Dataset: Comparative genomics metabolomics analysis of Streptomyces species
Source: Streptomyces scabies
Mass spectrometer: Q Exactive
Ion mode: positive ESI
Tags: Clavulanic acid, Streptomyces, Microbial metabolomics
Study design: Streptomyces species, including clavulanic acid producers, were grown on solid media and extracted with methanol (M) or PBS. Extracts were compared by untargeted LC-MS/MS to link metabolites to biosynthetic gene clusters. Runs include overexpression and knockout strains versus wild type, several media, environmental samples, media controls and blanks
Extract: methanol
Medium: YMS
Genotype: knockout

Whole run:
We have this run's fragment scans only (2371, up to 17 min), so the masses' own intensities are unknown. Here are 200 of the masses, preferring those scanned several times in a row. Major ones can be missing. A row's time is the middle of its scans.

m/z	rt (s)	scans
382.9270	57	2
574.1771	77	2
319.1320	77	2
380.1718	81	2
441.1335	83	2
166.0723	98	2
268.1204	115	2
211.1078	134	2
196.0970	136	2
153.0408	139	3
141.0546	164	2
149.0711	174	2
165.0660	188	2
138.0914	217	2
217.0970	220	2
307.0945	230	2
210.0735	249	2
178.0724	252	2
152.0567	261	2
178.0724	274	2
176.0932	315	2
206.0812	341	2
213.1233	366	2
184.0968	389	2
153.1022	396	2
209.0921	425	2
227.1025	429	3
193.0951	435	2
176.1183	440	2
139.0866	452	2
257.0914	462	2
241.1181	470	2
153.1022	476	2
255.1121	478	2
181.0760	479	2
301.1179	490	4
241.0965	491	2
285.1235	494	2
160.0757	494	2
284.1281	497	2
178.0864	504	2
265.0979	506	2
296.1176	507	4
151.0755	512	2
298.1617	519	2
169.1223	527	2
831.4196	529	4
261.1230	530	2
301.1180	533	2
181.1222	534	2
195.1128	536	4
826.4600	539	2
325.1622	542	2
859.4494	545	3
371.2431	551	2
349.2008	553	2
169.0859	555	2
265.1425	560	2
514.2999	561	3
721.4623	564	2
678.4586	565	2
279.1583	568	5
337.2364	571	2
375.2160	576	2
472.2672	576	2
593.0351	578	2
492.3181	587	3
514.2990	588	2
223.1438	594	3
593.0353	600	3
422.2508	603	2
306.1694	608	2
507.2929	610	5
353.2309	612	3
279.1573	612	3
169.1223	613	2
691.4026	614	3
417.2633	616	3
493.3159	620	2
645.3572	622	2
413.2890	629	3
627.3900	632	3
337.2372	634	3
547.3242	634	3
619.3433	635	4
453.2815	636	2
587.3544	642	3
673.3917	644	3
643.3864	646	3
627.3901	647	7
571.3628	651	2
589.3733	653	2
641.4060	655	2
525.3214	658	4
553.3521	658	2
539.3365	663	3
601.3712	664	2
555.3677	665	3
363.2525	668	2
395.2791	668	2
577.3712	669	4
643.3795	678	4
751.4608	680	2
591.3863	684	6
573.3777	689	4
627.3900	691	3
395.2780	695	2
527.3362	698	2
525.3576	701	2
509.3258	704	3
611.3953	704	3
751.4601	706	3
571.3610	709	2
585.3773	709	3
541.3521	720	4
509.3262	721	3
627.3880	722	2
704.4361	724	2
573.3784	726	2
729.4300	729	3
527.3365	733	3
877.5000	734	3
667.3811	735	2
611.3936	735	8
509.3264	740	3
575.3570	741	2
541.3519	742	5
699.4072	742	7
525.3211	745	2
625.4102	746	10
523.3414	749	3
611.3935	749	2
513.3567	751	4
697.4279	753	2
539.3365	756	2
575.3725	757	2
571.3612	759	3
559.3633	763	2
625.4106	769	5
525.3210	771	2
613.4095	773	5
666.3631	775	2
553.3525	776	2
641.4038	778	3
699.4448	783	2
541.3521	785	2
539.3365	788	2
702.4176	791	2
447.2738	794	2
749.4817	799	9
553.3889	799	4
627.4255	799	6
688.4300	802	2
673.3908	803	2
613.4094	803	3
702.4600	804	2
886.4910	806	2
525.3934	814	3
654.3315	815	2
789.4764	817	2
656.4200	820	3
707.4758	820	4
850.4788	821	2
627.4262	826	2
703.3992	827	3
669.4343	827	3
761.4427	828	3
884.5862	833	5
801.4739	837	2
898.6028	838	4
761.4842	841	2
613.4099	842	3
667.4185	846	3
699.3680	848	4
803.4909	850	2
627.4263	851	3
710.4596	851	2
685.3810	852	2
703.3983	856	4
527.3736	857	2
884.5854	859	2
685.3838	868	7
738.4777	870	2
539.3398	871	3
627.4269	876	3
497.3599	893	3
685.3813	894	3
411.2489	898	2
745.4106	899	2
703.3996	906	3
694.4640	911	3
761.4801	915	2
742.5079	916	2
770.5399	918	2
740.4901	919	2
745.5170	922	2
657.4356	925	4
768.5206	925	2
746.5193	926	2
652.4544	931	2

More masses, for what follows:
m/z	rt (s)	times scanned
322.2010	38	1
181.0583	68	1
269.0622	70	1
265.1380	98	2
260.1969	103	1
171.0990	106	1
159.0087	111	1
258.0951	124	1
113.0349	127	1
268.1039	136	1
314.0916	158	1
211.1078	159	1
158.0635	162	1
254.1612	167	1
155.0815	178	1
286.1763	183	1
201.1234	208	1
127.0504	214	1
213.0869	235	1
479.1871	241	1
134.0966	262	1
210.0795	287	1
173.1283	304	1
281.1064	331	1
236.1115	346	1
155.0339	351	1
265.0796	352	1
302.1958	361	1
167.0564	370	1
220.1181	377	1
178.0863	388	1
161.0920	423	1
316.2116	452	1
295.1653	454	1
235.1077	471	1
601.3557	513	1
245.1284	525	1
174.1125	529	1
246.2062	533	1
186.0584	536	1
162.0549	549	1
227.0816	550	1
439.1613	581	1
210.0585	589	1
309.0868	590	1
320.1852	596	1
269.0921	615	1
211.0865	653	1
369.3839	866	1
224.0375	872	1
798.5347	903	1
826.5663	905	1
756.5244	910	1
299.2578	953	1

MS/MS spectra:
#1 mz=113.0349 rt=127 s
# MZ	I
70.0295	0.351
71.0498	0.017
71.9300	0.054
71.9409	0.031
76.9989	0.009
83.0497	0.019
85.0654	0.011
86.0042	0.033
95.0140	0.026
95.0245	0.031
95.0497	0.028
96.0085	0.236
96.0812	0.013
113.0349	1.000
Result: [M+H]+ of C4H4N2O2; best candidate, uncertain: Uracil, O=c1cc[nH]c(=O)[nH]1. A better scan would help confirm this.
Candidates for C4H4N2O2 [M+H]+, with the chance of each:
Uracil, O=c1cc[nH]c(=O)[nH]1 (56%)
none of these (44%)
Assigned peaks:
113.0349 precursor
96.0085 C4H2NO2+ (NH3 lost)
95.0245 C4H3N2O+ (H2O lost)
70.0295 C3H4NO+ (HNCO lost)

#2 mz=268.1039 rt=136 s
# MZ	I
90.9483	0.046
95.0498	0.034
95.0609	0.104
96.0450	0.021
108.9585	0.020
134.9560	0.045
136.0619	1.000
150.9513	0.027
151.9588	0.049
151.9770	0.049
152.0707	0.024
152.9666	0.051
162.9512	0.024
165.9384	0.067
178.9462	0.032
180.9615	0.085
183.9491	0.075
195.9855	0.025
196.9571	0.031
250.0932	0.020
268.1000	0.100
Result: Tentatively Adenosine, Nc1ncnc2c1ncn2C1OC(CO)C(O)C1O or a related isomer (C10H13N5O4, [M+H]+). Likely class: Purine nucleosides.
Candidates for C10H13N5O4 [M+H]+, with the chance of each:
Adenosine, Nc1ncnc2c1ncn2C1OC(CO)C(O)C1O (25%)
2-(hydroxymethyl)-5-(2-imino-1H-purin-9-yl)oxolane-3,4-diol, N=c1nc2c(c[nH]1)ncn2C1OC(CO)C(O)C1O (9%)
2-(6-aminopurin-9-yl)oxane-3,4,5-triol, Nc1ncnc2c1ncn2C1OCC(O)C(O)C1O (4%)
2-(6-aminopurin-9-yl)-5-methoxyoxolane-3,4-diol, COC1OC(n2cnc3c(N)ncnc32)C(O)C1O (4%)
none of these (58%)
Assigned peaks:
136.0619 C5H6N5+
95.0609 C5H7N2+

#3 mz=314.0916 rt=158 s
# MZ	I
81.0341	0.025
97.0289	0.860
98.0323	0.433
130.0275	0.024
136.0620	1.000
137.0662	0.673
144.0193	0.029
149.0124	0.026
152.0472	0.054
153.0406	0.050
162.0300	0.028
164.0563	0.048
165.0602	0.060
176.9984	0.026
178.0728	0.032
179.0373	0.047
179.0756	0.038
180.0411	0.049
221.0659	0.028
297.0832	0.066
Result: [M+H]+ of C11H15N5O4S; probably 5'-Deoxy-5'-(methylsulfinyl)adenosine, C[S+]([O-])CC1OC(n2cnc3c(N)ncnc32)C(O)C1O or a near isomer.
Candidates for C11H15N5O4S [M+H]+, with the chance of each:
5'-Deoxy-5'-(methylsulfinyl)adenosine, C[S+]([O-])CC1OC(n2cnc3c(N)ncnc32)C(O)C1O (36%)
none of these (64%)
Assigned peaks:
180.0411 C7H6N3O3+
179.0373 C6H11O4S+
164.0563 C6H6N5O+
153.0406 C5H5N4O2+
136.0620 C5H6N5+
97.0289 C5H5O2+

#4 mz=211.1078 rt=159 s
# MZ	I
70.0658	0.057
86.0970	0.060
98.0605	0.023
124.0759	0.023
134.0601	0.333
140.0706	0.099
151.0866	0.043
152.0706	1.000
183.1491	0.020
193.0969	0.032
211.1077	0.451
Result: [M+H]+ of C10H14N2O3; best candidate, uncertain: CC(=O)NCc1c(CO)cnc(C)c1O.
Candidates for C10H14N2O3 [M+H]+, with the chance of each:
CC(=O)NCc1c(CO)cnc(C)c1O (61%)
CC(=O)NCc1c(C)cc(C)n(O)c1=O (4%)
none of these (35%)
Assigned peaks:
211.1077 precursor
152.0706 C8H10NO2+ (C2H5NO lost)
151.0866 C8H11N2O+ (C2H4O2 lost)
140.0706 C7H10NO2+ (C3H5NO lost)
134.0601 C8H8NO+ (C2H7NO2 lost)
86.0970 C5H12N+
70.0658 C4H8N+

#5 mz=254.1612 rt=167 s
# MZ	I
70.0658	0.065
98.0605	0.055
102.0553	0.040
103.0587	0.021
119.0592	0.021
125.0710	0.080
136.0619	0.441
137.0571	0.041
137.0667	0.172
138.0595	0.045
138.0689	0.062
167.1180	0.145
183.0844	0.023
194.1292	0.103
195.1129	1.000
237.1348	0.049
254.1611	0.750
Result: Tentatively Verpacamide A, NC(N)=NCCCC1NC(=O)C2CCCN2C1=O or a related isomer (C11H19N5O2, [M+H]+).
Assigned peaks:
254.1611 precursor
237.1348 C11H17N4O2+ (NH3 lost)
195.1129 C10H15N2O2+ (CH5N3 lost)
194.1292 C10H16N3O+ (CH4N2O lost)
167.1180 C9H15N2O+ (C2H5N3O lost)
136.0619 C5H6N5+
125.0710 C6H9N2O+
102.0553 C4H8NO2+
98.0605 C5H8NO+
70.0658 C4H8N+

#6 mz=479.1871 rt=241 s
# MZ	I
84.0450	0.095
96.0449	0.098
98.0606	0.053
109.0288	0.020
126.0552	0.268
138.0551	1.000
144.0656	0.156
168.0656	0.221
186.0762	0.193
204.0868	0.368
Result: [M+H-H2O]+ of C19H32N2O13; probably (NAG)(NAM)-None, CC(=O)NC1C(OC2C(CO)OC(O)C(NC(C)=O)C2OC(C)C(=O)O)OC(CO)C(O)C1O or a near isomer. Likely class: Organooxygen compounds.
Candidates, with the chance of each:
(NAG)(NAM)-None, CC(=O)NC1C(OC2C(CO)OC(O)C(NC(C)=O)C2OC(C)C(=O)O)OC(CO)C(O)C1O as [M+H-H2O]+ (26%)
(NAG)(anNAM)-None, CC(=O)NC1C(OC2C3COC(O3)C(NC(C)=O)C2OC(C)C(=O)O)OC(CO)C(O)C1O as [M+H]+ (7%)
beta-MurNAc-(1->4)-GlcpNAc, CC(=O)NC1C(O)OC(CO)C(OC2OC(CO)C(O)C(OC(C)C(=O)O)C2NC(C)=O)C1O as [M+H-H2O]+ (7%)
CC(=O)NC1C(OC(=O)C(C)OC2C(O)C(CO)OC(O)C2NC(C)=O)OC(CO)C(O)C1O as [M+H-H2O]+ (3%)
none of these (57%)
Assigned peaks:
204.0868 C8H14NO5+
186.0762 C8H12NO4+
168.0656 C8H10NO3+
144.0656 C6H10NO3+
138.0551 C7H8NO2+
126.0552 C6H8NO2+
98.0606 C5H8NO+
96.0449 C5H6NO+
84.0450 C4H6NO+

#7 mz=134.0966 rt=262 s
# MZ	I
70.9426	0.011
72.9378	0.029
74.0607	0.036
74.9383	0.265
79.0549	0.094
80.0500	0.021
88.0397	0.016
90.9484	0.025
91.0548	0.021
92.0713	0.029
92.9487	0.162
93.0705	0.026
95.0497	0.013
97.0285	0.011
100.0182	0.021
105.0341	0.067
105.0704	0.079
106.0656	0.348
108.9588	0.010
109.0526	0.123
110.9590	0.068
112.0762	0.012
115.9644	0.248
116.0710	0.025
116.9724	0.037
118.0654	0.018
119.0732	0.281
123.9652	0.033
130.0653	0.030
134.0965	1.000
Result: Likely Halostachine, CNCC(O)c1ccccc1 (C9H13NO, [M+H-H2O]+).

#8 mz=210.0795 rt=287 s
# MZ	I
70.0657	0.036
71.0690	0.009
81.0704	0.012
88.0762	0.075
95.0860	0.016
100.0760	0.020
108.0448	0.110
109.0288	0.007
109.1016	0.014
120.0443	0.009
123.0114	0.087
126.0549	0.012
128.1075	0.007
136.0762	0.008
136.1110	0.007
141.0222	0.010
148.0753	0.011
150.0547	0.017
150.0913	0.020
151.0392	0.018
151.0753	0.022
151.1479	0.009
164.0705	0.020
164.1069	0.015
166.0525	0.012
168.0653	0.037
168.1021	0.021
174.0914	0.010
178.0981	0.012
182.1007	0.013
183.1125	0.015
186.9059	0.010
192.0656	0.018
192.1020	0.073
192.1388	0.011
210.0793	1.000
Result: [M+H]+ of C7H15NO4S; best candidate, uncertain: 3[N-Morpholino]propane sulfonic acid, O=S(=O)(O)CCCN1CCOCC1. Likely class: Oxazinanes.
Candidates for C7H15NO4S [M+H]+, with the chance of each:
3[N-Morpholino]propane sulfonic acid, O=S(=O)(O)CCCN1CCOCC1 (61%)
none of these (39%)
Assigned peaks:
210.0793 precursor
141.0222 C3H9O4S+ (C4H7N lost)
128.1075 C7H14NO+ (H2O3S lost)
126.0549 C6H8NO2+
123.0114 C3H7O3S+ (C4H9NO lost)
120.0443 C7H6NO+
109.0288 C6H5O2+
108.0448 C6H6NO+
100.0760 C5H10NO+
95.0860 C7H11+
88.0762 C4H10NO+
81.0704 C6H9+
70.0657 C4H8N+

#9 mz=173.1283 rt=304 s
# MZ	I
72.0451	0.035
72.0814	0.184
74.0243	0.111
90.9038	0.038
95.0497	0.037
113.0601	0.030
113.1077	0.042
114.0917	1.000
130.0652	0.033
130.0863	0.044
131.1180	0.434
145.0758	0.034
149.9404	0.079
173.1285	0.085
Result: N-(4-acetamidobutyl)acetamide, C8H16N2O2, [M+H]+, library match (level 2). SMILES CC(=O)NCCCCNC(C)=O Isomers are not excluded. Belongs to Carboxylic acids and derivatives.
Assigned peaks:
173.1285 precursor
131.1180 C6H15N2O+ (C2H2O lost)
114.0917 C6H12NO+ (piece *CCCCNC(C)=O)
113.1077 C6H13N2+ (C2H4O2 lost)
72.0814 C4H10N+
72.0451 C3H6NO+

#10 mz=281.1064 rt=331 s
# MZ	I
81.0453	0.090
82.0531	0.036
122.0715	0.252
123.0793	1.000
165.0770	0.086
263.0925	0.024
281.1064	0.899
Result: [M+H]+ of C12H16N4O2S; best candidate, uncertain: Cc1ncc(Cn2c(C)c(CCO)sc2=O)c(N)n1.
Candidates for C12H16N4O2S [M+H]+, with the chance of each:
Cc1ncc(Cn2c(C)c(CCO)sc2=O)c(N)n1 (66%)
none of these (34%)
Assigned peaks:
281.1064 precursor
165.0770 C7H9N4O+
123.0793 C6H9N3+•
122.0715 C6H8N3+
81.0453 C4H5N2+

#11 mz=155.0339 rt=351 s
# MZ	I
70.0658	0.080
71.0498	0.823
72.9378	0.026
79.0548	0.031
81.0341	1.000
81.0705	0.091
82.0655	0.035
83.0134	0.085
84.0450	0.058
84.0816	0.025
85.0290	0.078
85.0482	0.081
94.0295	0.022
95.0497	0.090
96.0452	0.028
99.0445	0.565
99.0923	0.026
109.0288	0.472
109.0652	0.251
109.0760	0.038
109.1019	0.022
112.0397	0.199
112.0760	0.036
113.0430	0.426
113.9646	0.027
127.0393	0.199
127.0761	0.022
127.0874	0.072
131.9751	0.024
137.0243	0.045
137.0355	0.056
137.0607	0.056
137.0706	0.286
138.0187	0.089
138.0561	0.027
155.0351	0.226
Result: [M+H]+ of C7H6O4; probably patulin, O=C1C=C2C(=CCOC2O)O1 or a near isomer.
Candidates for C7H6O4 [M+H]+, with the chance of each:
patulin, O=C1C=C2C(=CCOC2O)O1 (48%)
neopatulin, O=C1C=C2COC(O)C=C2O1 (6%)
none of these (46%)
Assigned peaks:
155.0351 precursor
137.0243 C7H5O3+ (H2O lost)
127.0393 C6H7O3+ (CO lost)
109.0288 C6H5O2+ (CH2O2 lost)
99.0445 C5H7O2+ (C2O2 lost)
85.0290 C4H5O2+ (C3H2O2 lost)
83.0134 C4H3O2+ (C3H4O2 lost)
81.0341 C5H5O+ (C2H2O3 lost)
71.0498 C4H7O+ (C3O3 lost)

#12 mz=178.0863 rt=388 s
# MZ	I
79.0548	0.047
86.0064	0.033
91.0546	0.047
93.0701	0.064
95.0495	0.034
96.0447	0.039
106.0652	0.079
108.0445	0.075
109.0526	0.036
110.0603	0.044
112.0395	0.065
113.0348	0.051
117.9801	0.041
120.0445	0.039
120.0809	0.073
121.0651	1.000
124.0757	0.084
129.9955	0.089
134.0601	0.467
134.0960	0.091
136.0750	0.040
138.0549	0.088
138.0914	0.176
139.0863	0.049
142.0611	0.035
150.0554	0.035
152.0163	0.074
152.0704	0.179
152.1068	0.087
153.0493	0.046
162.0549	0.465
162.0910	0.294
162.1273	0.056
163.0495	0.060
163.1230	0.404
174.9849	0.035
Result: Tentatively N-Acetyldopamine, CC(=O)NCCc1ccc(O)c(O)c1 or a related isomer (C10H13NO3, [M+H-H2O]+).
Candidates for C10H13NO3 [M+H-H2O]+, with the chance of each:
N-Acetyldopamine, CC(=O)NCCc1ccc(O)c(O)c1 (15%)
2-hydroxy-N-[2-(4-hydroxyphenyl)ethyl]acetamide, O=C(CO)NCCc1ccc(O)cc1 (in silico) (3%)
none of these (82%)
Assigned peaks:
162.0549 C9H8NO2+ (CH4 lost)
152.0704 C8H10NO2+ (C2H2 lost)
138.0549 C7H8NO2+ (C3H4 lost)
134.0960 C9H12N+ (CO2 lost)
134.0601 C8H8NO+ (C2H4O lost)
124.0757 C7H10NO+ (C3H2O lost)
121.0651 C8H9O+ (C2H3NO lost)
120.0809 C8H10N+ (C2H2O2 lost)
112.0395 C5H6NO2+ (C5H6 lost)
110.0603 C6H8NO+ (C4H4O lost)
108.0445 C6H6NO+ (C4H6O lost)
106.0652 C7H8N+ (C3H4O2 lost)
93.0701 C7H9+ (C3H3NO2 lost)
91.0546 C7H7+ (C3H5NO2 lost)
79.0548 C6H7+ (C4H5NO2 lost)

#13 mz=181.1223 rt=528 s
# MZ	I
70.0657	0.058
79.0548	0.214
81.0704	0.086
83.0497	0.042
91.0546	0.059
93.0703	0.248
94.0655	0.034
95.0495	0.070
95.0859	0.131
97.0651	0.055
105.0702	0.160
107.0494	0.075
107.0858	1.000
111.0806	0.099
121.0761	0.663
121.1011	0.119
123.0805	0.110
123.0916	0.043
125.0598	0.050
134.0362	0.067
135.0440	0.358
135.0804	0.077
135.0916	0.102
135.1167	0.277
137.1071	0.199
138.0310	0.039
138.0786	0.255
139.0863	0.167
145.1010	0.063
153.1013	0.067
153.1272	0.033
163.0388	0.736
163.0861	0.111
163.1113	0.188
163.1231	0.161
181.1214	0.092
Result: [M+H]+ of C11H16O2; best candidate, uncertain: Dihydroactinidiolide, CC1(C)CCCC2(C)OC(=O)C=C12.

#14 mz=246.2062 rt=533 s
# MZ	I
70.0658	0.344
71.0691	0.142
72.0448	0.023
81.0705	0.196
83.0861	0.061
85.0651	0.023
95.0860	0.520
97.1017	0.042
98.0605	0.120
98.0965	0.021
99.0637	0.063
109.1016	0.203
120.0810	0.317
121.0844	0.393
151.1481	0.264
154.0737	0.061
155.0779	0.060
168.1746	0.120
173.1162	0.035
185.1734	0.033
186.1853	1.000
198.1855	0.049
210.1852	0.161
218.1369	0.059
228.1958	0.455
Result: Probably Cer 13:0;O2, C13H27NO3, as [M+H]+.
Assigned peaks:
228.1958 C13H26NO2+ (H2O lost)
210.1852 C13H24NO+ (2 H2O lost)
198.1855 C12H24NO+ (CH4O2 lost)
186.1853 C11H24NO+ (C2H4O2 lost)
168.1746 C11H22N+ (C2H6O3 lost)
151.1481 C11H19+
120.0810 C8H10N+
109.1016 C8H13+
98.0605 C5H8NO+
97.1017 C7H13+
95.0860 C7H11+
83.0861 C6H11+
81.0705 C6H9+
70.0658 C4H8N+

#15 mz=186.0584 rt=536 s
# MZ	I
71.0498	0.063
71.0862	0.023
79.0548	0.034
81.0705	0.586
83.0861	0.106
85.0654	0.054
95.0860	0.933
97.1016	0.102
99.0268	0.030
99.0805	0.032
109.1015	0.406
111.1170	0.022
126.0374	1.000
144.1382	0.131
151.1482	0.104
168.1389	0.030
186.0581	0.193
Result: Likely CC(=O)OCCc1scnc1C (C8H11NO2S, [M+H]+).
Candidates for C8H11NO2S [M+H]+, with the chance of each:
CC(=O)OCCc1scnc1C (75%)
none of these (25%)
Assigned peaks:
186.0581 precursor
126.0374 C6H8NS+ (piece *CCc1scnc1C)
95.0860 C7H11+ (CHNO2S lost)
85.0654 C5H9O+
83.0861 C6H11+
81.0705 C6H9+
71.0498 C4H7O+

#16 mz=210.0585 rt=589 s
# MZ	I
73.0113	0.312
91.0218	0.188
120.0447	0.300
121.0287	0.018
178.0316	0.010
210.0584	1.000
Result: [M+H]+ of Aerugine (C10H11NO2S); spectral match. OCC1CSC(c2ccccc2O)=N1.
Assigned peaks:
210.0584 precursor
178.0316 C9H8NOS+ (CH4O lost)
121.0287 C7H5O2+ (C3H7NS lost)
120.0447 C7H6NO+ (C3H6OS lost)
91.0218 C3H7OS+
73.0113 C3H5S+

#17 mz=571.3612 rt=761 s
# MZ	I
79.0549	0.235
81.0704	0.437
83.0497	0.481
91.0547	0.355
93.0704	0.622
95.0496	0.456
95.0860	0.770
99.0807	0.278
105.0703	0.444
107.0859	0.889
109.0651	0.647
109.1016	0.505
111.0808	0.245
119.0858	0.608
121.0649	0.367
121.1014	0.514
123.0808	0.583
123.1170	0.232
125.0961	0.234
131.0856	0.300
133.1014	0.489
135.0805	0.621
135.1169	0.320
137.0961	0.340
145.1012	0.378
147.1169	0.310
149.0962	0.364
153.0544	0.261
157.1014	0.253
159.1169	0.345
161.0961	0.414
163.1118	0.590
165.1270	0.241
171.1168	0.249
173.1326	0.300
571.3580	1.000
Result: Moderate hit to carbenoxolone, CC1(C(=O)O)CCC2(C)CCC3(C)C(=CC(=O)C4C5(C)CCC(OC(=O)CCC(=O)O)C(C)(C)C5CCC43C)C2C1; C34H50O7 as [M+H]+. The formula is firmer than the structure.
Assigned peaks:
571.3580 precursor
173.1326 C13H17+
171.1168 C13H15+
163.1118 C11H15O+
161.0961 C11H13O+
159.1169 C12H15+
157.1014 C12H13+
149.0962 C10H13O+
147.1169 C11H15+
145.1012 C11H13+
135.1169 C10H15+
135.0805 C9H11O+
133.1014 C10H13+
131.0856 C10H11+
123.1170 C9H15+
123.0808 C8H11O+
121.1014 C9H13+
121.0649 C8H9O+
119.0858 C9H11+
109.1016 C8H13+
109.0651 C7H9O+
107.0859 C8H11+
105.0703 C8H9+
95.0860 C7H11+
95.0496 C6H7O+
93.0704 C7H9+
91.0547 C7H7+
83.0497 C5H7O+
81.0704 C6H9+
79.0549 C6H7+

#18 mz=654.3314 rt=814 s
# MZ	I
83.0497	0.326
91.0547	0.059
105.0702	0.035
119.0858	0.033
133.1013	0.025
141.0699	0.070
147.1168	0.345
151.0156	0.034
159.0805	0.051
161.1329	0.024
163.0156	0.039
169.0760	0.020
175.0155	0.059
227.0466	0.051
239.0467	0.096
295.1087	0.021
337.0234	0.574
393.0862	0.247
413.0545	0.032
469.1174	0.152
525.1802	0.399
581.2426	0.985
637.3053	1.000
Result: [M+NH4]+ of C33H50O8P2; best candidate, uncertain: CC(C)(C)c1ccc(OP2(=O)OCC3(CO2)COP(=O)(Oc2ccc(C(C)(C)C)cc2C(C)(C)C)OC3)c(C(C)(C)C)c1. Likely class: Organic phosphoric acids and derivatives.
Candidates for C33H50O8P2 [M+NH4]+, with the chance of each:
CC(C)(C)c1ccc(OP2(=O)OCC3(CO2)COP(=O)(Oc2ccc(C(C)(C)C)cc2C(C)(C)C)OC3)c(C(C)(C)C)c1 (65%)
none of these (35%)
Assigned peaks:
637.3053 C33H51O8P2+ (NH3 lost)
581.2426 C29H43O8P2+ (C4H11N lost)
525.1802 C25H35O8P2+
469.1174 C21H27O8P2+
393.0862 C15H23O8P2+
337.0234 C11H15O8P2+
239.0467 C11H12O4P+
227.0466 C10H12O4P+
175.0155 C6H8O4P+
159.0805 C11H11O+
147.1168 C11H15+
141.0699 C11H9+
91.0547 C7H7+
83.0497 C5H7O+

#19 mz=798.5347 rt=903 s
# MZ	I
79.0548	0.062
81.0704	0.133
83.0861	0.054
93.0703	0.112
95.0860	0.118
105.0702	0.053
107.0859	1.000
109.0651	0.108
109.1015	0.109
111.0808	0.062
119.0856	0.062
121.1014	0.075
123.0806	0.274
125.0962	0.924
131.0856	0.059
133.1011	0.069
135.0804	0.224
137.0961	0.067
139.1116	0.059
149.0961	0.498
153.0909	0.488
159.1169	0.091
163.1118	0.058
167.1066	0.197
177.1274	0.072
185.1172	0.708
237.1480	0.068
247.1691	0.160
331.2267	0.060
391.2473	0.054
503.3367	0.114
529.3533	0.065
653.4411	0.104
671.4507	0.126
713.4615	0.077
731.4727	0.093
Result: Tentatively COC(=O)C(C)C1OC(CC2CC(OC)C(C)C3(O2)OC(C)(C2CCC(C)(C4OC(C5OC(O)(COC(C)=O)C(C)CC5C)CC4C)O2)CC3C)CCC1C or a related isomer (C43H72O12, [M+NH4]+).
Candidates for C43H72O12 [M+NH4]+, with the chance of each:
COC(=O)C(C)C1OC(CC2CC(OC)C(C)C3(O2)OC(C)(C2CCC(C)(C4OC(C5OC(O)(COC(C)=O)C(C)CC5C)CC4C)O2)CC3C)CCC1C (27%)
COC1CC(CC2CCC(C)C(C(C)C(=O)O)O2)OC2(OC(C)(C3CCC(C)(C4OC(C5OC(COC(C)=O)(OC)C(C)CC5C)CC4C)O3)CC2C)C1C (in silico) (3%)
none of these (70%)
Assigned peaks:
731.4727 C42H67O10+
713.4615 C42H65O9+
653.4411 C40H61O7+
503.3367 C30H47O6+
331.2267 C21H31O3+
247.1691 C16H23O2+
237.1480 C14H21O3+
185.1172 C10H17O3+
177.1274 C12H17O+
167.1066 C10H15O2+
163.1118 C11H15O+
159.1169 C12H15+
153.0909 C9H13O2+
149.0961 C10H13O+
139.1116 C9H15O+
137.0961 C9H13O+
135.0804 C9H11O+
133.1011 C10H13+
131.0856 C10H11+
125.0962 C8H13O+
123.0806 C8H11O+
121.1014 C9H13+
119.0856 C9H11+
111.0808 C7H11O+
109.1015 C8H13+
109.0651 C7H9O+
107.0859 C8H11+
105.0702 C8H9+
95.0860 C7H11+
93.0703 C7H9+
83.0861 C6H11+
81.0704 C6H9+
79.0548 C6H7+

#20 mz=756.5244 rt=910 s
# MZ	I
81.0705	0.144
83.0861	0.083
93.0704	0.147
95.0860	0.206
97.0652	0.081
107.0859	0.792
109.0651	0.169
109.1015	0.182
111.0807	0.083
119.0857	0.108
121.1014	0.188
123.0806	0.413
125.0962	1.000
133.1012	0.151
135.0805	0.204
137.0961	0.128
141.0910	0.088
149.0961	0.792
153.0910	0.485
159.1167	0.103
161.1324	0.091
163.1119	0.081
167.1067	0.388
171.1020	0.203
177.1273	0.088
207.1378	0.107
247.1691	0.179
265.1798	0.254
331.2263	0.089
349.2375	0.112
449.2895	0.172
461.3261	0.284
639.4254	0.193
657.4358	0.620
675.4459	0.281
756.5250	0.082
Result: Tentatively COCC1(O)OC(C2CC(C)C(C3(C)CCC(C4(C)CC(C)C5(OC(CC6CCC(C)C(C(C)C(=O)O)O6)CC(OC)C5C)O4)O3)O2)C(C)CC1C or a related isomer (C41H70O11, [M+NH4]+).
Assigned peaks:
756.5250 precursor
675.4459 C39H63O9+
657.4358 C39H61O8+
639.4254 C39H59O7+
461.3261 C28H45O5+
449.2895 C26H41O6+
349.2375 C21H33O4+
265.1798 C16H25O3+
247.1691 C16H23O2+
207.1378 C13H19O2+
177.1273 C12H17O+
171.1020 C9H15O3+
167.1067 C10H15O2+
163.1119 C11H15O+
161.1324 C12H17+
159.1167 C12H15+
153.0910 C9H13O2+
149.0961 C10H13O+
141.0910 C8H13O2+
137.0961 C9H13O+
135.0805 C9H11O+
133.1012 C10H13+
125.0962 C8H13O+
123.0806 C8H11O+
121.1014 C9H13+
119.0857 C9H11+
111.0807 C7H11O+
109.1015 C8H13+
109.0651 C7H9O+
107.0859 C8H11+
97.0652 C6H9O+
95.0860 C7H11+
93.0704 C7H9+
83.0861 C6H11+
81.0705 C6H9+

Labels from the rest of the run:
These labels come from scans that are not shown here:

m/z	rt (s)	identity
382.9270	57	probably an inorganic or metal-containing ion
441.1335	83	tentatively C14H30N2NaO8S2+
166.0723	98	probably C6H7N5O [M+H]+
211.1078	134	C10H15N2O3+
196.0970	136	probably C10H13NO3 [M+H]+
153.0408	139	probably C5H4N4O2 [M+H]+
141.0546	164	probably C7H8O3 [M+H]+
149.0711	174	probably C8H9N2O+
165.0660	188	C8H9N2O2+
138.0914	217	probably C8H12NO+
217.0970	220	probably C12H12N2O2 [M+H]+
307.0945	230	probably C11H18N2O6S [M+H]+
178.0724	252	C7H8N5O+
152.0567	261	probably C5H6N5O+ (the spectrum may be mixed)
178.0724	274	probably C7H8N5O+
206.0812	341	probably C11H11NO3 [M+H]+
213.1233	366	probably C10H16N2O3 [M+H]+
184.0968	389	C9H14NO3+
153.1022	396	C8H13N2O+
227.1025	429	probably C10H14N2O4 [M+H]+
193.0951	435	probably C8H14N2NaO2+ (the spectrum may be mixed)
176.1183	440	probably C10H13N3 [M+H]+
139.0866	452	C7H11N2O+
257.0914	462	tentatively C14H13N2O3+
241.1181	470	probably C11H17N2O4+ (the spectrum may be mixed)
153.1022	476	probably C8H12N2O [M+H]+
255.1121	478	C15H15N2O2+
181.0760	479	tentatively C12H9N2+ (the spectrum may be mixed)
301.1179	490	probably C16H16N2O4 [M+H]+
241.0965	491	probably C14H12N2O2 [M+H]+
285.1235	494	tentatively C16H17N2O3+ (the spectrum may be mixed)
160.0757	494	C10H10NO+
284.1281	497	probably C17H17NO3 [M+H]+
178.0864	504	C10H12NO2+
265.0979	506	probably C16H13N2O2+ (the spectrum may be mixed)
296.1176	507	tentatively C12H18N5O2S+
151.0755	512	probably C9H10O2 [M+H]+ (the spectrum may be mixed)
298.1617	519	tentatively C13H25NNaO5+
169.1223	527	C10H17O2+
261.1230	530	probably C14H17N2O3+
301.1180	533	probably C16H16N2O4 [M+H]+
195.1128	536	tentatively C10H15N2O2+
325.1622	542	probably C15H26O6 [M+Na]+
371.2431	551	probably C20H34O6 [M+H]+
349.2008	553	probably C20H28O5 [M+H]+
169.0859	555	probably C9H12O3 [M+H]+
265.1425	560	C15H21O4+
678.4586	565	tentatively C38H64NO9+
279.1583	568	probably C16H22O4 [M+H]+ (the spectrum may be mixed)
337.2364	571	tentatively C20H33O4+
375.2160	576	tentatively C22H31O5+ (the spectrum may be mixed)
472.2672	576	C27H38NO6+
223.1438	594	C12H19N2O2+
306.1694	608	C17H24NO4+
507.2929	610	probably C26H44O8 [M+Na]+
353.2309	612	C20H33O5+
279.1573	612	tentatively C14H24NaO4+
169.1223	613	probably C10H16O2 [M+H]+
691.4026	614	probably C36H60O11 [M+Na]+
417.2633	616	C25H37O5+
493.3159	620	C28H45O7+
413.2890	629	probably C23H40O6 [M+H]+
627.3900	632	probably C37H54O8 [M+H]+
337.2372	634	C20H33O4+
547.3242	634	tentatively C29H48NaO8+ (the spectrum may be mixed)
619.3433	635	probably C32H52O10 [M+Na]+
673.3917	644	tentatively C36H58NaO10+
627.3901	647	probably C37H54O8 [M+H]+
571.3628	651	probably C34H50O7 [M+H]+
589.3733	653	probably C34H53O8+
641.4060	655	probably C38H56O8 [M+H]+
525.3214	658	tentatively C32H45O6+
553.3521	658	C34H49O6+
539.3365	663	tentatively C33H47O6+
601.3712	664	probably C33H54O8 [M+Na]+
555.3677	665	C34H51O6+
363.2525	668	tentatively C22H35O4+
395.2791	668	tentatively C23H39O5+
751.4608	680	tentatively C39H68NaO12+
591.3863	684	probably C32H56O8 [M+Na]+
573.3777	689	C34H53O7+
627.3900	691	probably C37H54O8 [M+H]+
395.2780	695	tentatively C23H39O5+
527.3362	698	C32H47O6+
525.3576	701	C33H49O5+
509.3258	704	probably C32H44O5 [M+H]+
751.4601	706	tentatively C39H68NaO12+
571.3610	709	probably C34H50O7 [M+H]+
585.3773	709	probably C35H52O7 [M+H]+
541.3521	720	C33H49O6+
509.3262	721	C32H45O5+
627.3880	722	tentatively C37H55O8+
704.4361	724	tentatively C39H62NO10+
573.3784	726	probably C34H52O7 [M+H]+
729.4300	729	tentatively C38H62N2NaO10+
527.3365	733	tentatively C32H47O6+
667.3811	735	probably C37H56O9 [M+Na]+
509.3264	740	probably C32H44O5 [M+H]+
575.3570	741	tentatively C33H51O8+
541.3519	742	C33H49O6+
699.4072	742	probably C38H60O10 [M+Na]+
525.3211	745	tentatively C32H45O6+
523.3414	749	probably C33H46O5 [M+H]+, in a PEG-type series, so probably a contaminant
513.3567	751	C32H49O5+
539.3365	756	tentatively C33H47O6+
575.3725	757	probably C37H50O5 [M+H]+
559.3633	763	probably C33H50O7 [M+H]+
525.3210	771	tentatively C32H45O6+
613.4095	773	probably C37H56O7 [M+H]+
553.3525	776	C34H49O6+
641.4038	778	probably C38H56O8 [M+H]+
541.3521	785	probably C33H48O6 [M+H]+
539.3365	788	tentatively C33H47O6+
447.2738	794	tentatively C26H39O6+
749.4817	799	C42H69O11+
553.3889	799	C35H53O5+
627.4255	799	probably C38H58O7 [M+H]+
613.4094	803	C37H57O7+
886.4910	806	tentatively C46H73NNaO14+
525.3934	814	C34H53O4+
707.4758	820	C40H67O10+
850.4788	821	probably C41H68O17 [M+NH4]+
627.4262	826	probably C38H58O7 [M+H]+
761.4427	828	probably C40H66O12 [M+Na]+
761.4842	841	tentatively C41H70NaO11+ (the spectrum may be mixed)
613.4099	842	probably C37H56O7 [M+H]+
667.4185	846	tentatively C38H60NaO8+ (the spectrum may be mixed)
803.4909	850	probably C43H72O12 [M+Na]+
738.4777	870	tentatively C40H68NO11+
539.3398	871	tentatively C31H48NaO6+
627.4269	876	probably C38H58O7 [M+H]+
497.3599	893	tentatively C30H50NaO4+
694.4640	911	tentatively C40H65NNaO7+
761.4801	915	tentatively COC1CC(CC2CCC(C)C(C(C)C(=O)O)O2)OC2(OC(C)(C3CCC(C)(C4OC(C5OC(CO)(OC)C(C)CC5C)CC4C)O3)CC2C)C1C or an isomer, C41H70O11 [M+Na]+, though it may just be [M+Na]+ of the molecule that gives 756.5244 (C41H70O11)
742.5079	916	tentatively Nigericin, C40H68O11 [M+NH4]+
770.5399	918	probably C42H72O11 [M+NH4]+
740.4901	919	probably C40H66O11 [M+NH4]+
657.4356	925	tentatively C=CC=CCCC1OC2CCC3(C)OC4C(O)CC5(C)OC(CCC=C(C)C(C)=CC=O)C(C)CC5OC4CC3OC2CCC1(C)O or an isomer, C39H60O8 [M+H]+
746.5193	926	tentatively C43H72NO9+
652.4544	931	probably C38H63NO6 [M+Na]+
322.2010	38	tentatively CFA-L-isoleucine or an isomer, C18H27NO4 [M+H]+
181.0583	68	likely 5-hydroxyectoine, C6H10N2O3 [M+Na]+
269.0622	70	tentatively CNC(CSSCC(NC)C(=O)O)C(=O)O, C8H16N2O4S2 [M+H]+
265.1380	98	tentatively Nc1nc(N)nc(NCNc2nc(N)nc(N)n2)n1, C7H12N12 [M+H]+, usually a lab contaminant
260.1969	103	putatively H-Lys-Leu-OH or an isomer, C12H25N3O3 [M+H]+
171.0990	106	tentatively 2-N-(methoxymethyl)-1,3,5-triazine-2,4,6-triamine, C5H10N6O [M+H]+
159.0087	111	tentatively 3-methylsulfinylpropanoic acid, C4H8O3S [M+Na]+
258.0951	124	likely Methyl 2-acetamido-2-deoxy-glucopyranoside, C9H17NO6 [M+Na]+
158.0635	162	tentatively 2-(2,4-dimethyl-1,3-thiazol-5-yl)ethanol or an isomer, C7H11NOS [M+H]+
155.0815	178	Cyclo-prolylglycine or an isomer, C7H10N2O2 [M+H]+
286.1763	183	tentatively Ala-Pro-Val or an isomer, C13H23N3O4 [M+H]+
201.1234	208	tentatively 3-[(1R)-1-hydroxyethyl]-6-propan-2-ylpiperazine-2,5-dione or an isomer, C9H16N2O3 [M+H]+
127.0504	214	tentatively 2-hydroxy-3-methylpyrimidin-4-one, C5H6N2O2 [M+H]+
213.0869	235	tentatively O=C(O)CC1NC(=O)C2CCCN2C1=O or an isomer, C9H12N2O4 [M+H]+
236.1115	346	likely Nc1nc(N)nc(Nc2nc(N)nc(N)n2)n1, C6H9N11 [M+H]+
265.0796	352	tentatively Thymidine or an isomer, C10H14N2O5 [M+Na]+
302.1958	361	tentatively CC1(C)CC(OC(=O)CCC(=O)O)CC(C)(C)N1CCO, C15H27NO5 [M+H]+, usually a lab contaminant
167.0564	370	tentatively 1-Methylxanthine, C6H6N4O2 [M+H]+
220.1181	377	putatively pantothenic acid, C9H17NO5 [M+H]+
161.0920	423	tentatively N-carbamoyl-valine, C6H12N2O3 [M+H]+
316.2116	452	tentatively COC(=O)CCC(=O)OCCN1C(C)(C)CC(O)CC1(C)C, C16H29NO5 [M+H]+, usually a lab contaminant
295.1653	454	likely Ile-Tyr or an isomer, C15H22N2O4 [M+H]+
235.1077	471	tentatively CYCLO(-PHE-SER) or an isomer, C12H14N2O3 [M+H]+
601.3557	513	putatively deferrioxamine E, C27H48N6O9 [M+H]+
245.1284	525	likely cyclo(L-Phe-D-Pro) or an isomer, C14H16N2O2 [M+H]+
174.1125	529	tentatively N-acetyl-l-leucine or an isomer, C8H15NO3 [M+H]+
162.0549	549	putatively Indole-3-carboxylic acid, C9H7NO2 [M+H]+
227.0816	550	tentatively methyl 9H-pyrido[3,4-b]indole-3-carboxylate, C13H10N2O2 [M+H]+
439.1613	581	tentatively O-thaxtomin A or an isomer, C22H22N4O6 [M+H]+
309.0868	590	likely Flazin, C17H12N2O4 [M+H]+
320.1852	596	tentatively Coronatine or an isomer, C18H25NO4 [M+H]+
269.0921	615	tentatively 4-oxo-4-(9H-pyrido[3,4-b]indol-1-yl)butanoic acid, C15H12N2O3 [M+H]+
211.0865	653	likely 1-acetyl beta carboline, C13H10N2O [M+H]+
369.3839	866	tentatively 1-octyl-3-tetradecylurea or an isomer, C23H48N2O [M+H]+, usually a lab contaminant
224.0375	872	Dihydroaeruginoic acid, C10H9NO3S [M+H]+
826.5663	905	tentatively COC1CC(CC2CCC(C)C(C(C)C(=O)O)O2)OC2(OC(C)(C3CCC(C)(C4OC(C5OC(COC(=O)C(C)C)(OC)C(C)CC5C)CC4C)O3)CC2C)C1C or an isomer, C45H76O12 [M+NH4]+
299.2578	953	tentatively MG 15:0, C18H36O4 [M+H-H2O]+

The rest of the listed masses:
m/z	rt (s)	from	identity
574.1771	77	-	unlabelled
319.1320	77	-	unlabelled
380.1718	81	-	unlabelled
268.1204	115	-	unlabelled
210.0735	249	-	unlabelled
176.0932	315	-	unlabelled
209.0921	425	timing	probably [M+H-H2O]+ of the molecule that gives 227.1025 (C10H14N2O4)
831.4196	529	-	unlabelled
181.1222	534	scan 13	tentatively Dihydroactinidiolide, C11H16O2 [M+H]+
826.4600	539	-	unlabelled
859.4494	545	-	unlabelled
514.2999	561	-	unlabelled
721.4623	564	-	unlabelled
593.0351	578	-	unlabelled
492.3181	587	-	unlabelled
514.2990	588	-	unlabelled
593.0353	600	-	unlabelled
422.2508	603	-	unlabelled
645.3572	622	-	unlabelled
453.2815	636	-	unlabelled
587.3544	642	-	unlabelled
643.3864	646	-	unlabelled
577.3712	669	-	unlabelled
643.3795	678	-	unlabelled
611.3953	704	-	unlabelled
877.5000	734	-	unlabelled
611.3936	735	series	probably an ethoxylated polymer, one of a series 44.026 Da apart in neutral mass
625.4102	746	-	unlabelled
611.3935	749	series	probably an ethoxylated polymer, one of a series 44.026 Da apart in neutral mass
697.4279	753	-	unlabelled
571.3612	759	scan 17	tentatively carbenoxolone or an isomer, C34H50O7 [M+H]+
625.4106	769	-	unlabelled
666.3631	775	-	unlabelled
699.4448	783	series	probably an ethoxylated polymer, one of a series 44.026 Da apart in neutral mass
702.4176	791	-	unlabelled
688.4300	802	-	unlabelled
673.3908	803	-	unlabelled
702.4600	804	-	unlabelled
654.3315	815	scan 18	tentatively CC(C)(C)c1ccc(OP2(=O)OCC3(CO2)COP(=O)(Oc2ccc(C(C)(C)C)cc2C(C)(C)C)OC3)c(C(C)(C)C)c1, C33H50O8P2 [M+NH4]+, usually a lab contaminant
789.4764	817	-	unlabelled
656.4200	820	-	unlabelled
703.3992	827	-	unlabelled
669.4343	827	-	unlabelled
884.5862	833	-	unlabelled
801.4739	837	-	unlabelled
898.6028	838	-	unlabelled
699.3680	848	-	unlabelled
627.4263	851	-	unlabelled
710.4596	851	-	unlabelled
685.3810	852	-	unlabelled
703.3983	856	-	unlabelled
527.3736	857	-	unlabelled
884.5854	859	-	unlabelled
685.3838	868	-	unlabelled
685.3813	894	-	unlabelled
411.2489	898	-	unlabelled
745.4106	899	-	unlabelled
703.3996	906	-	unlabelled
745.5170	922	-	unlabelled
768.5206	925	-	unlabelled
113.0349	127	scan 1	tentatively Uracil, C4H4N2O2 [M+H]+
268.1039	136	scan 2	tentatively Adenosine or an isomer, C10H13N5O4 [M+H]+
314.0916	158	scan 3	likely 5'-Deoxy-5'-(methylsulfinyl)adenosine or an isomer, C11H15N5O4S [M+H]+
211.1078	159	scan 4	tentatively CC(=O)NCc1c(CO)cnc(C)c1O, C10H14N2O3 [M+H]+
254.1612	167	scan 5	tentatively Verpacamide A or an isomer, C11H19N5O2 [M+H]+
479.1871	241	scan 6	likely (NAG)(NAM)-None or an isomer, C19H32N2O13 [M+H-H2O]+
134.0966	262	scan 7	likely Halostachine, C9H13NO [M+H-H2O]+
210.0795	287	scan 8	tentatively 3[N-Morpholino]propane sulfonic acid, C7H15NO4S [M+H]+, usually a lab contaminant
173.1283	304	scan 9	putatively N-(4-acetamidobutyl)acetamide, C8H16N2O2 [M+H]+
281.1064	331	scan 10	tentatively Cc1ncc(Cn2c(C)c(CCO)sc2=O)c(N)n1, C12H16N4O2S [M+H]+
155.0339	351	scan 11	likely patulin or an isomer, C7H6O4 [M+H]+
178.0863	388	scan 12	tentatively N-Acetyldopamine or an isomer, C10H13NO3 [M+H-H2O]+
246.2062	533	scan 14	likely Cer 13:0;O2, C13H27NO3 [M+H]+
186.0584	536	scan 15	likely CC(=O)OCCc1scnc1C, C8H11NO2S [M+H]+
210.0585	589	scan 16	putatively Aerugine, C10H11NO2S [M+H]+
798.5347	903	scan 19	tentatively COC(=O)C(C)C1OC(CC2CC(OC)C(C)C3(O2)OC(C)(C2CCC(C)(C4OC(C5OC(O)(COC(C)=O)C(C)CC5C)CC4C)O2)CC3C)CCC1C or an isomer, C43H72O12 [M+NH4]+
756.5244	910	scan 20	tentatively COCC1(O)OC(C2CC(C)C(C3(C)CCC(C4(C)CC(C)C5(OC(CC6CCC(C)C(C(C)C(=O)O)O6)CC(OC)C5C)O4)O3)O2)C(C)CC1C or an isomer, C41H70O11 [M+NH4]+

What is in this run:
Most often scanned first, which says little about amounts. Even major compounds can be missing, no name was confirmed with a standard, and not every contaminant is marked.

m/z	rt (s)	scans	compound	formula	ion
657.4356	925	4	tentatively C=CC=CCCC1OC2CCC3(C)OC4C(O)CC5(C)OC(CCC=C(C)C(C)=CC=O)C(C)CC5OC4CC3OC2CCC1(C)O or an isomer	C39H60O8	[M+H]+
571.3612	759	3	tentatively carbenoxolone or an isomer	C34H50O7	[M+H]+
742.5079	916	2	tentatively Nigericin	C40H68O11	[M+NH4]+
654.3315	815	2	tentatively CC(C)(C)c1ccc(OP2(=O)OCC3(CO2)COP(=O)(Oc2ccc(C(C)(C)C)cc2C(C)(C)C)OC3)c(C(C)(C)C)c1, usually a lab contaminant	C33H50O8P2	[M+NH4]+
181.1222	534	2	tentatively Dihydroactinidiolide	C11H16O2	[M+H]+
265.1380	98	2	tentatively Nc1nc(N)nc(NCNc2nc(N)nc(N)n2)n1, usually a lab contaminant	C7H12N12	[M+H]+
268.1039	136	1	tentatively Adenosine or an isomer	C10H13N5O4	[M+H]+
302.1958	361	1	tentatively CC1(C)CC(OC(=O)CCC(=O)O)CC(C)(C)N1CCO, usually a lab contaminant	C15H27NO5	[M+H]+
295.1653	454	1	likely Ile-Tyr or an isomer	C15H22N2O4	[M+H]+
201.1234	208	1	tentatively 3-[(1R)-1-hydroxyethyl]-6-propan-2-ylpiperazine-2,5-dione or an isomer	C9H16N2O3	[M+H]+
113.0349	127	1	tentatively Uracil	C4H4N2O2	[M+H]+
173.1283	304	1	putatively N-(4-acetamidobutyl)acetamide	C8H16N2O2	[M+H]+
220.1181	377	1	putatively pantothenic acid	C9H17NO5	[M+H]+
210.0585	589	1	putatively Aerugine	C10H11NO2S	[M+H]+
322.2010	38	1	tentatively CFA-L-isoleucine or an isomer	C18H27NO4	[M+H]+
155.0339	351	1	likely patulin or an isomer	C7H6O4	[M+H]+
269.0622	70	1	tentatively CNC(CSSCC(NC)C(=O)O)C(=O)O	C8H16N2O4S2	[M+H]+
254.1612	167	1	tentatively Verpacamide A or an isomer	C11H19N5O2	[M+H]+
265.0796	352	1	tentatively Thymidine or an isomer	C10H14N2O5	[M+Na]+
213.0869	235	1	tentatively O=C(O)CC1NC(=O)C2CCCN2C1=O or an isomer	C9H12N2O4	[M+H]+
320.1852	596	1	tentatively Coronatine or an isomer	C18H25NO4	[M+H]+
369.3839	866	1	tentatively 1-octyl-3-tetradecylurea or an isomer, usually a lab contaminant	C23H48N2O	[M+H]+
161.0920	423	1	tentatively N-carbamoyl-valine	C6H12N2O3	[M+H]+
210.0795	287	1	tentatively 3[N-Morpholino]propane sulfonic acid, usually a lab contaminant	C7H15NO4S	[M+H]+
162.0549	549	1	putatively Indole-3-carboxylic acid	C9H7NO2	[M+H]+
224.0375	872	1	Dihydroaeruginoic acid	C10H9NO3S	[M+H]+
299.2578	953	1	tentatively MG 15:0	C18H36O4	[M+H-H2O]+
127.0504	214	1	tentatively 2-hydroxy-3-methylpyrimidin-4-one	C5H6N2O2	[M+H]+
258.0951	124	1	likely Methyl 2-acetamido-2-deoxy-glucopyranoside	C9H17NO6	[M+Na]+
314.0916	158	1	likely 5'-Deoxy-5'-(methylsulfinyl)adenosine or an isomer	C11H15N5O4S	[M+H]+
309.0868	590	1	likely Flazin	C17H12N2O4	[M+H]+
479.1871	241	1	likely (NAG)(NAM)-None or an isomer	C19H32N2O13	[M+H-H2O]+
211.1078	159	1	tentatively CC(=O)NCc1c(CO)cnc(C)c1O	C10H14N2O3	[M+H]+
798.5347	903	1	tentatively COC(=O)C(C)C1OC(CC2CC(OC)C(C)C3(O2)OC(C)(C2CCC(C)(C4OC(C5OC(O)(COC(C)=O)C(C)CC5C)CC4C)O2)CC3C)CCC1C or an isomer	C43H72O12	[M+NH4]+
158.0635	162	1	tentatively 2-(2,4-dimethyl-1,3-thiazol-5-yl)ethanol or an isomer	C7H11NOS	[M+H]+
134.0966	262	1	likely Halostachine	C9H13NO	[M+H-H2O]+
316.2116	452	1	tentatively COC(=O)CCC(=O)OCCN1C(C)(C)CC(O)CC1(C)C, usually a lab contaminant	C16H29NO5	[M+H]+
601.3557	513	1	putatively deferrioxamine E	C27H48N6O9	[M+H]+
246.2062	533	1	likely Cer 13:0;O2	C13H27NO3	[M+H]+
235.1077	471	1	tentatively CYCLO(-PHE-SER) or an isomer	C12H14N2O3	[M+H]+
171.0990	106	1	tentatively 2-N-(methoxymethyl)-1,3,5-triazine-2,4,6-triamine	C5H10N6O	[M+H]+
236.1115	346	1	likely Nc1nc(N)nc(Nc2nc(N)nc(N)n2)n1	C6H9N11	[M+H]+
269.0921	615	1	tentatively 4-oxo-4-(9H-pyrido[3,4-b]indol-1-yl)butanoic acid	C15H12N2O3	[M+H]+
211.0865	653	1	likely 1-acetyl beta carboline	C13H10N2O	[M+H]+
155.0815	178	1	Cyclo-prolylglycine or an isomer	C7H10N2O2	[M+H]+
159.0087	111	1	tentatively 3-methylsulfinylpropanoic acid	C4H8O3S	[M+Na]+
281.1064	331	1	tentatively Cc1ncc(Cn2c(C)c(CCO)sc2=O)c(N)n1	C12H16N4O2S	[M+H]+
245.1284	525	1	likely cyclo(L-Phe-D-Pro) or an isomer	C14H16N2O2	[M+H]+
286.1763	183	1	tentatively Ala-Pro-Val or an isomer	C13H23N3O4	[M+H]+
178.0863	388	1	tentatively N-Acetyldopamine or an isomer	C10H13NO3	[M+H-H2O]+
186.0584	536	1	likely CC(=O)OCCc1scnc1C	C8H11NO2S	[M+H]+
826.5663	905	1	tentatively COC1CC(CC2CCC(C)C(C(C)C(=O)O)O2)OC2(OC(C)(C3CCC(C)(C4OC(C5OC(COC(=O)C(C)C)(OC)C(C)CC5C)CC4C)O3)CC2C)C1C or an isomer	C45H76O12	[M+NH4]+
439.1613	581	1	tentatively O-thaxtomin A or an isomer	C22H22N4O6	[M+H]+
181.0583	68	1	likely 5-hydroxyectoine	C6H10N2O3	[M+Na]+
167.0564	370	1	tentatively 1-Methylxanthine	C6H6N4O2	[M+H]+
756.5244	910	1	tentatively COCC1(O)OC(C2CC(C)C(C3(C)CCC(C4(C)CC(C)C5(OC(CC6CCC(C)C(C(C)C(=O)O)O6)CC(OC)C5C)O4)O3)O2)C(C)CC1C or an isomer	C41H70O11	[M+NH4]+
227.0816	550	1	tentatively methyl 9H-pyrido[3,4-b]indole-3-carboxylate	C13H10N2O2	[M+H]+
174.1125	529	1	tentatively N-acetyl-l-leucine or an isomer	C8H15NO3	[M+H]+
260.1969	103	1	putatively H-Lys-Leu-OH or an isomer	C12H25N3O3	[M+H]+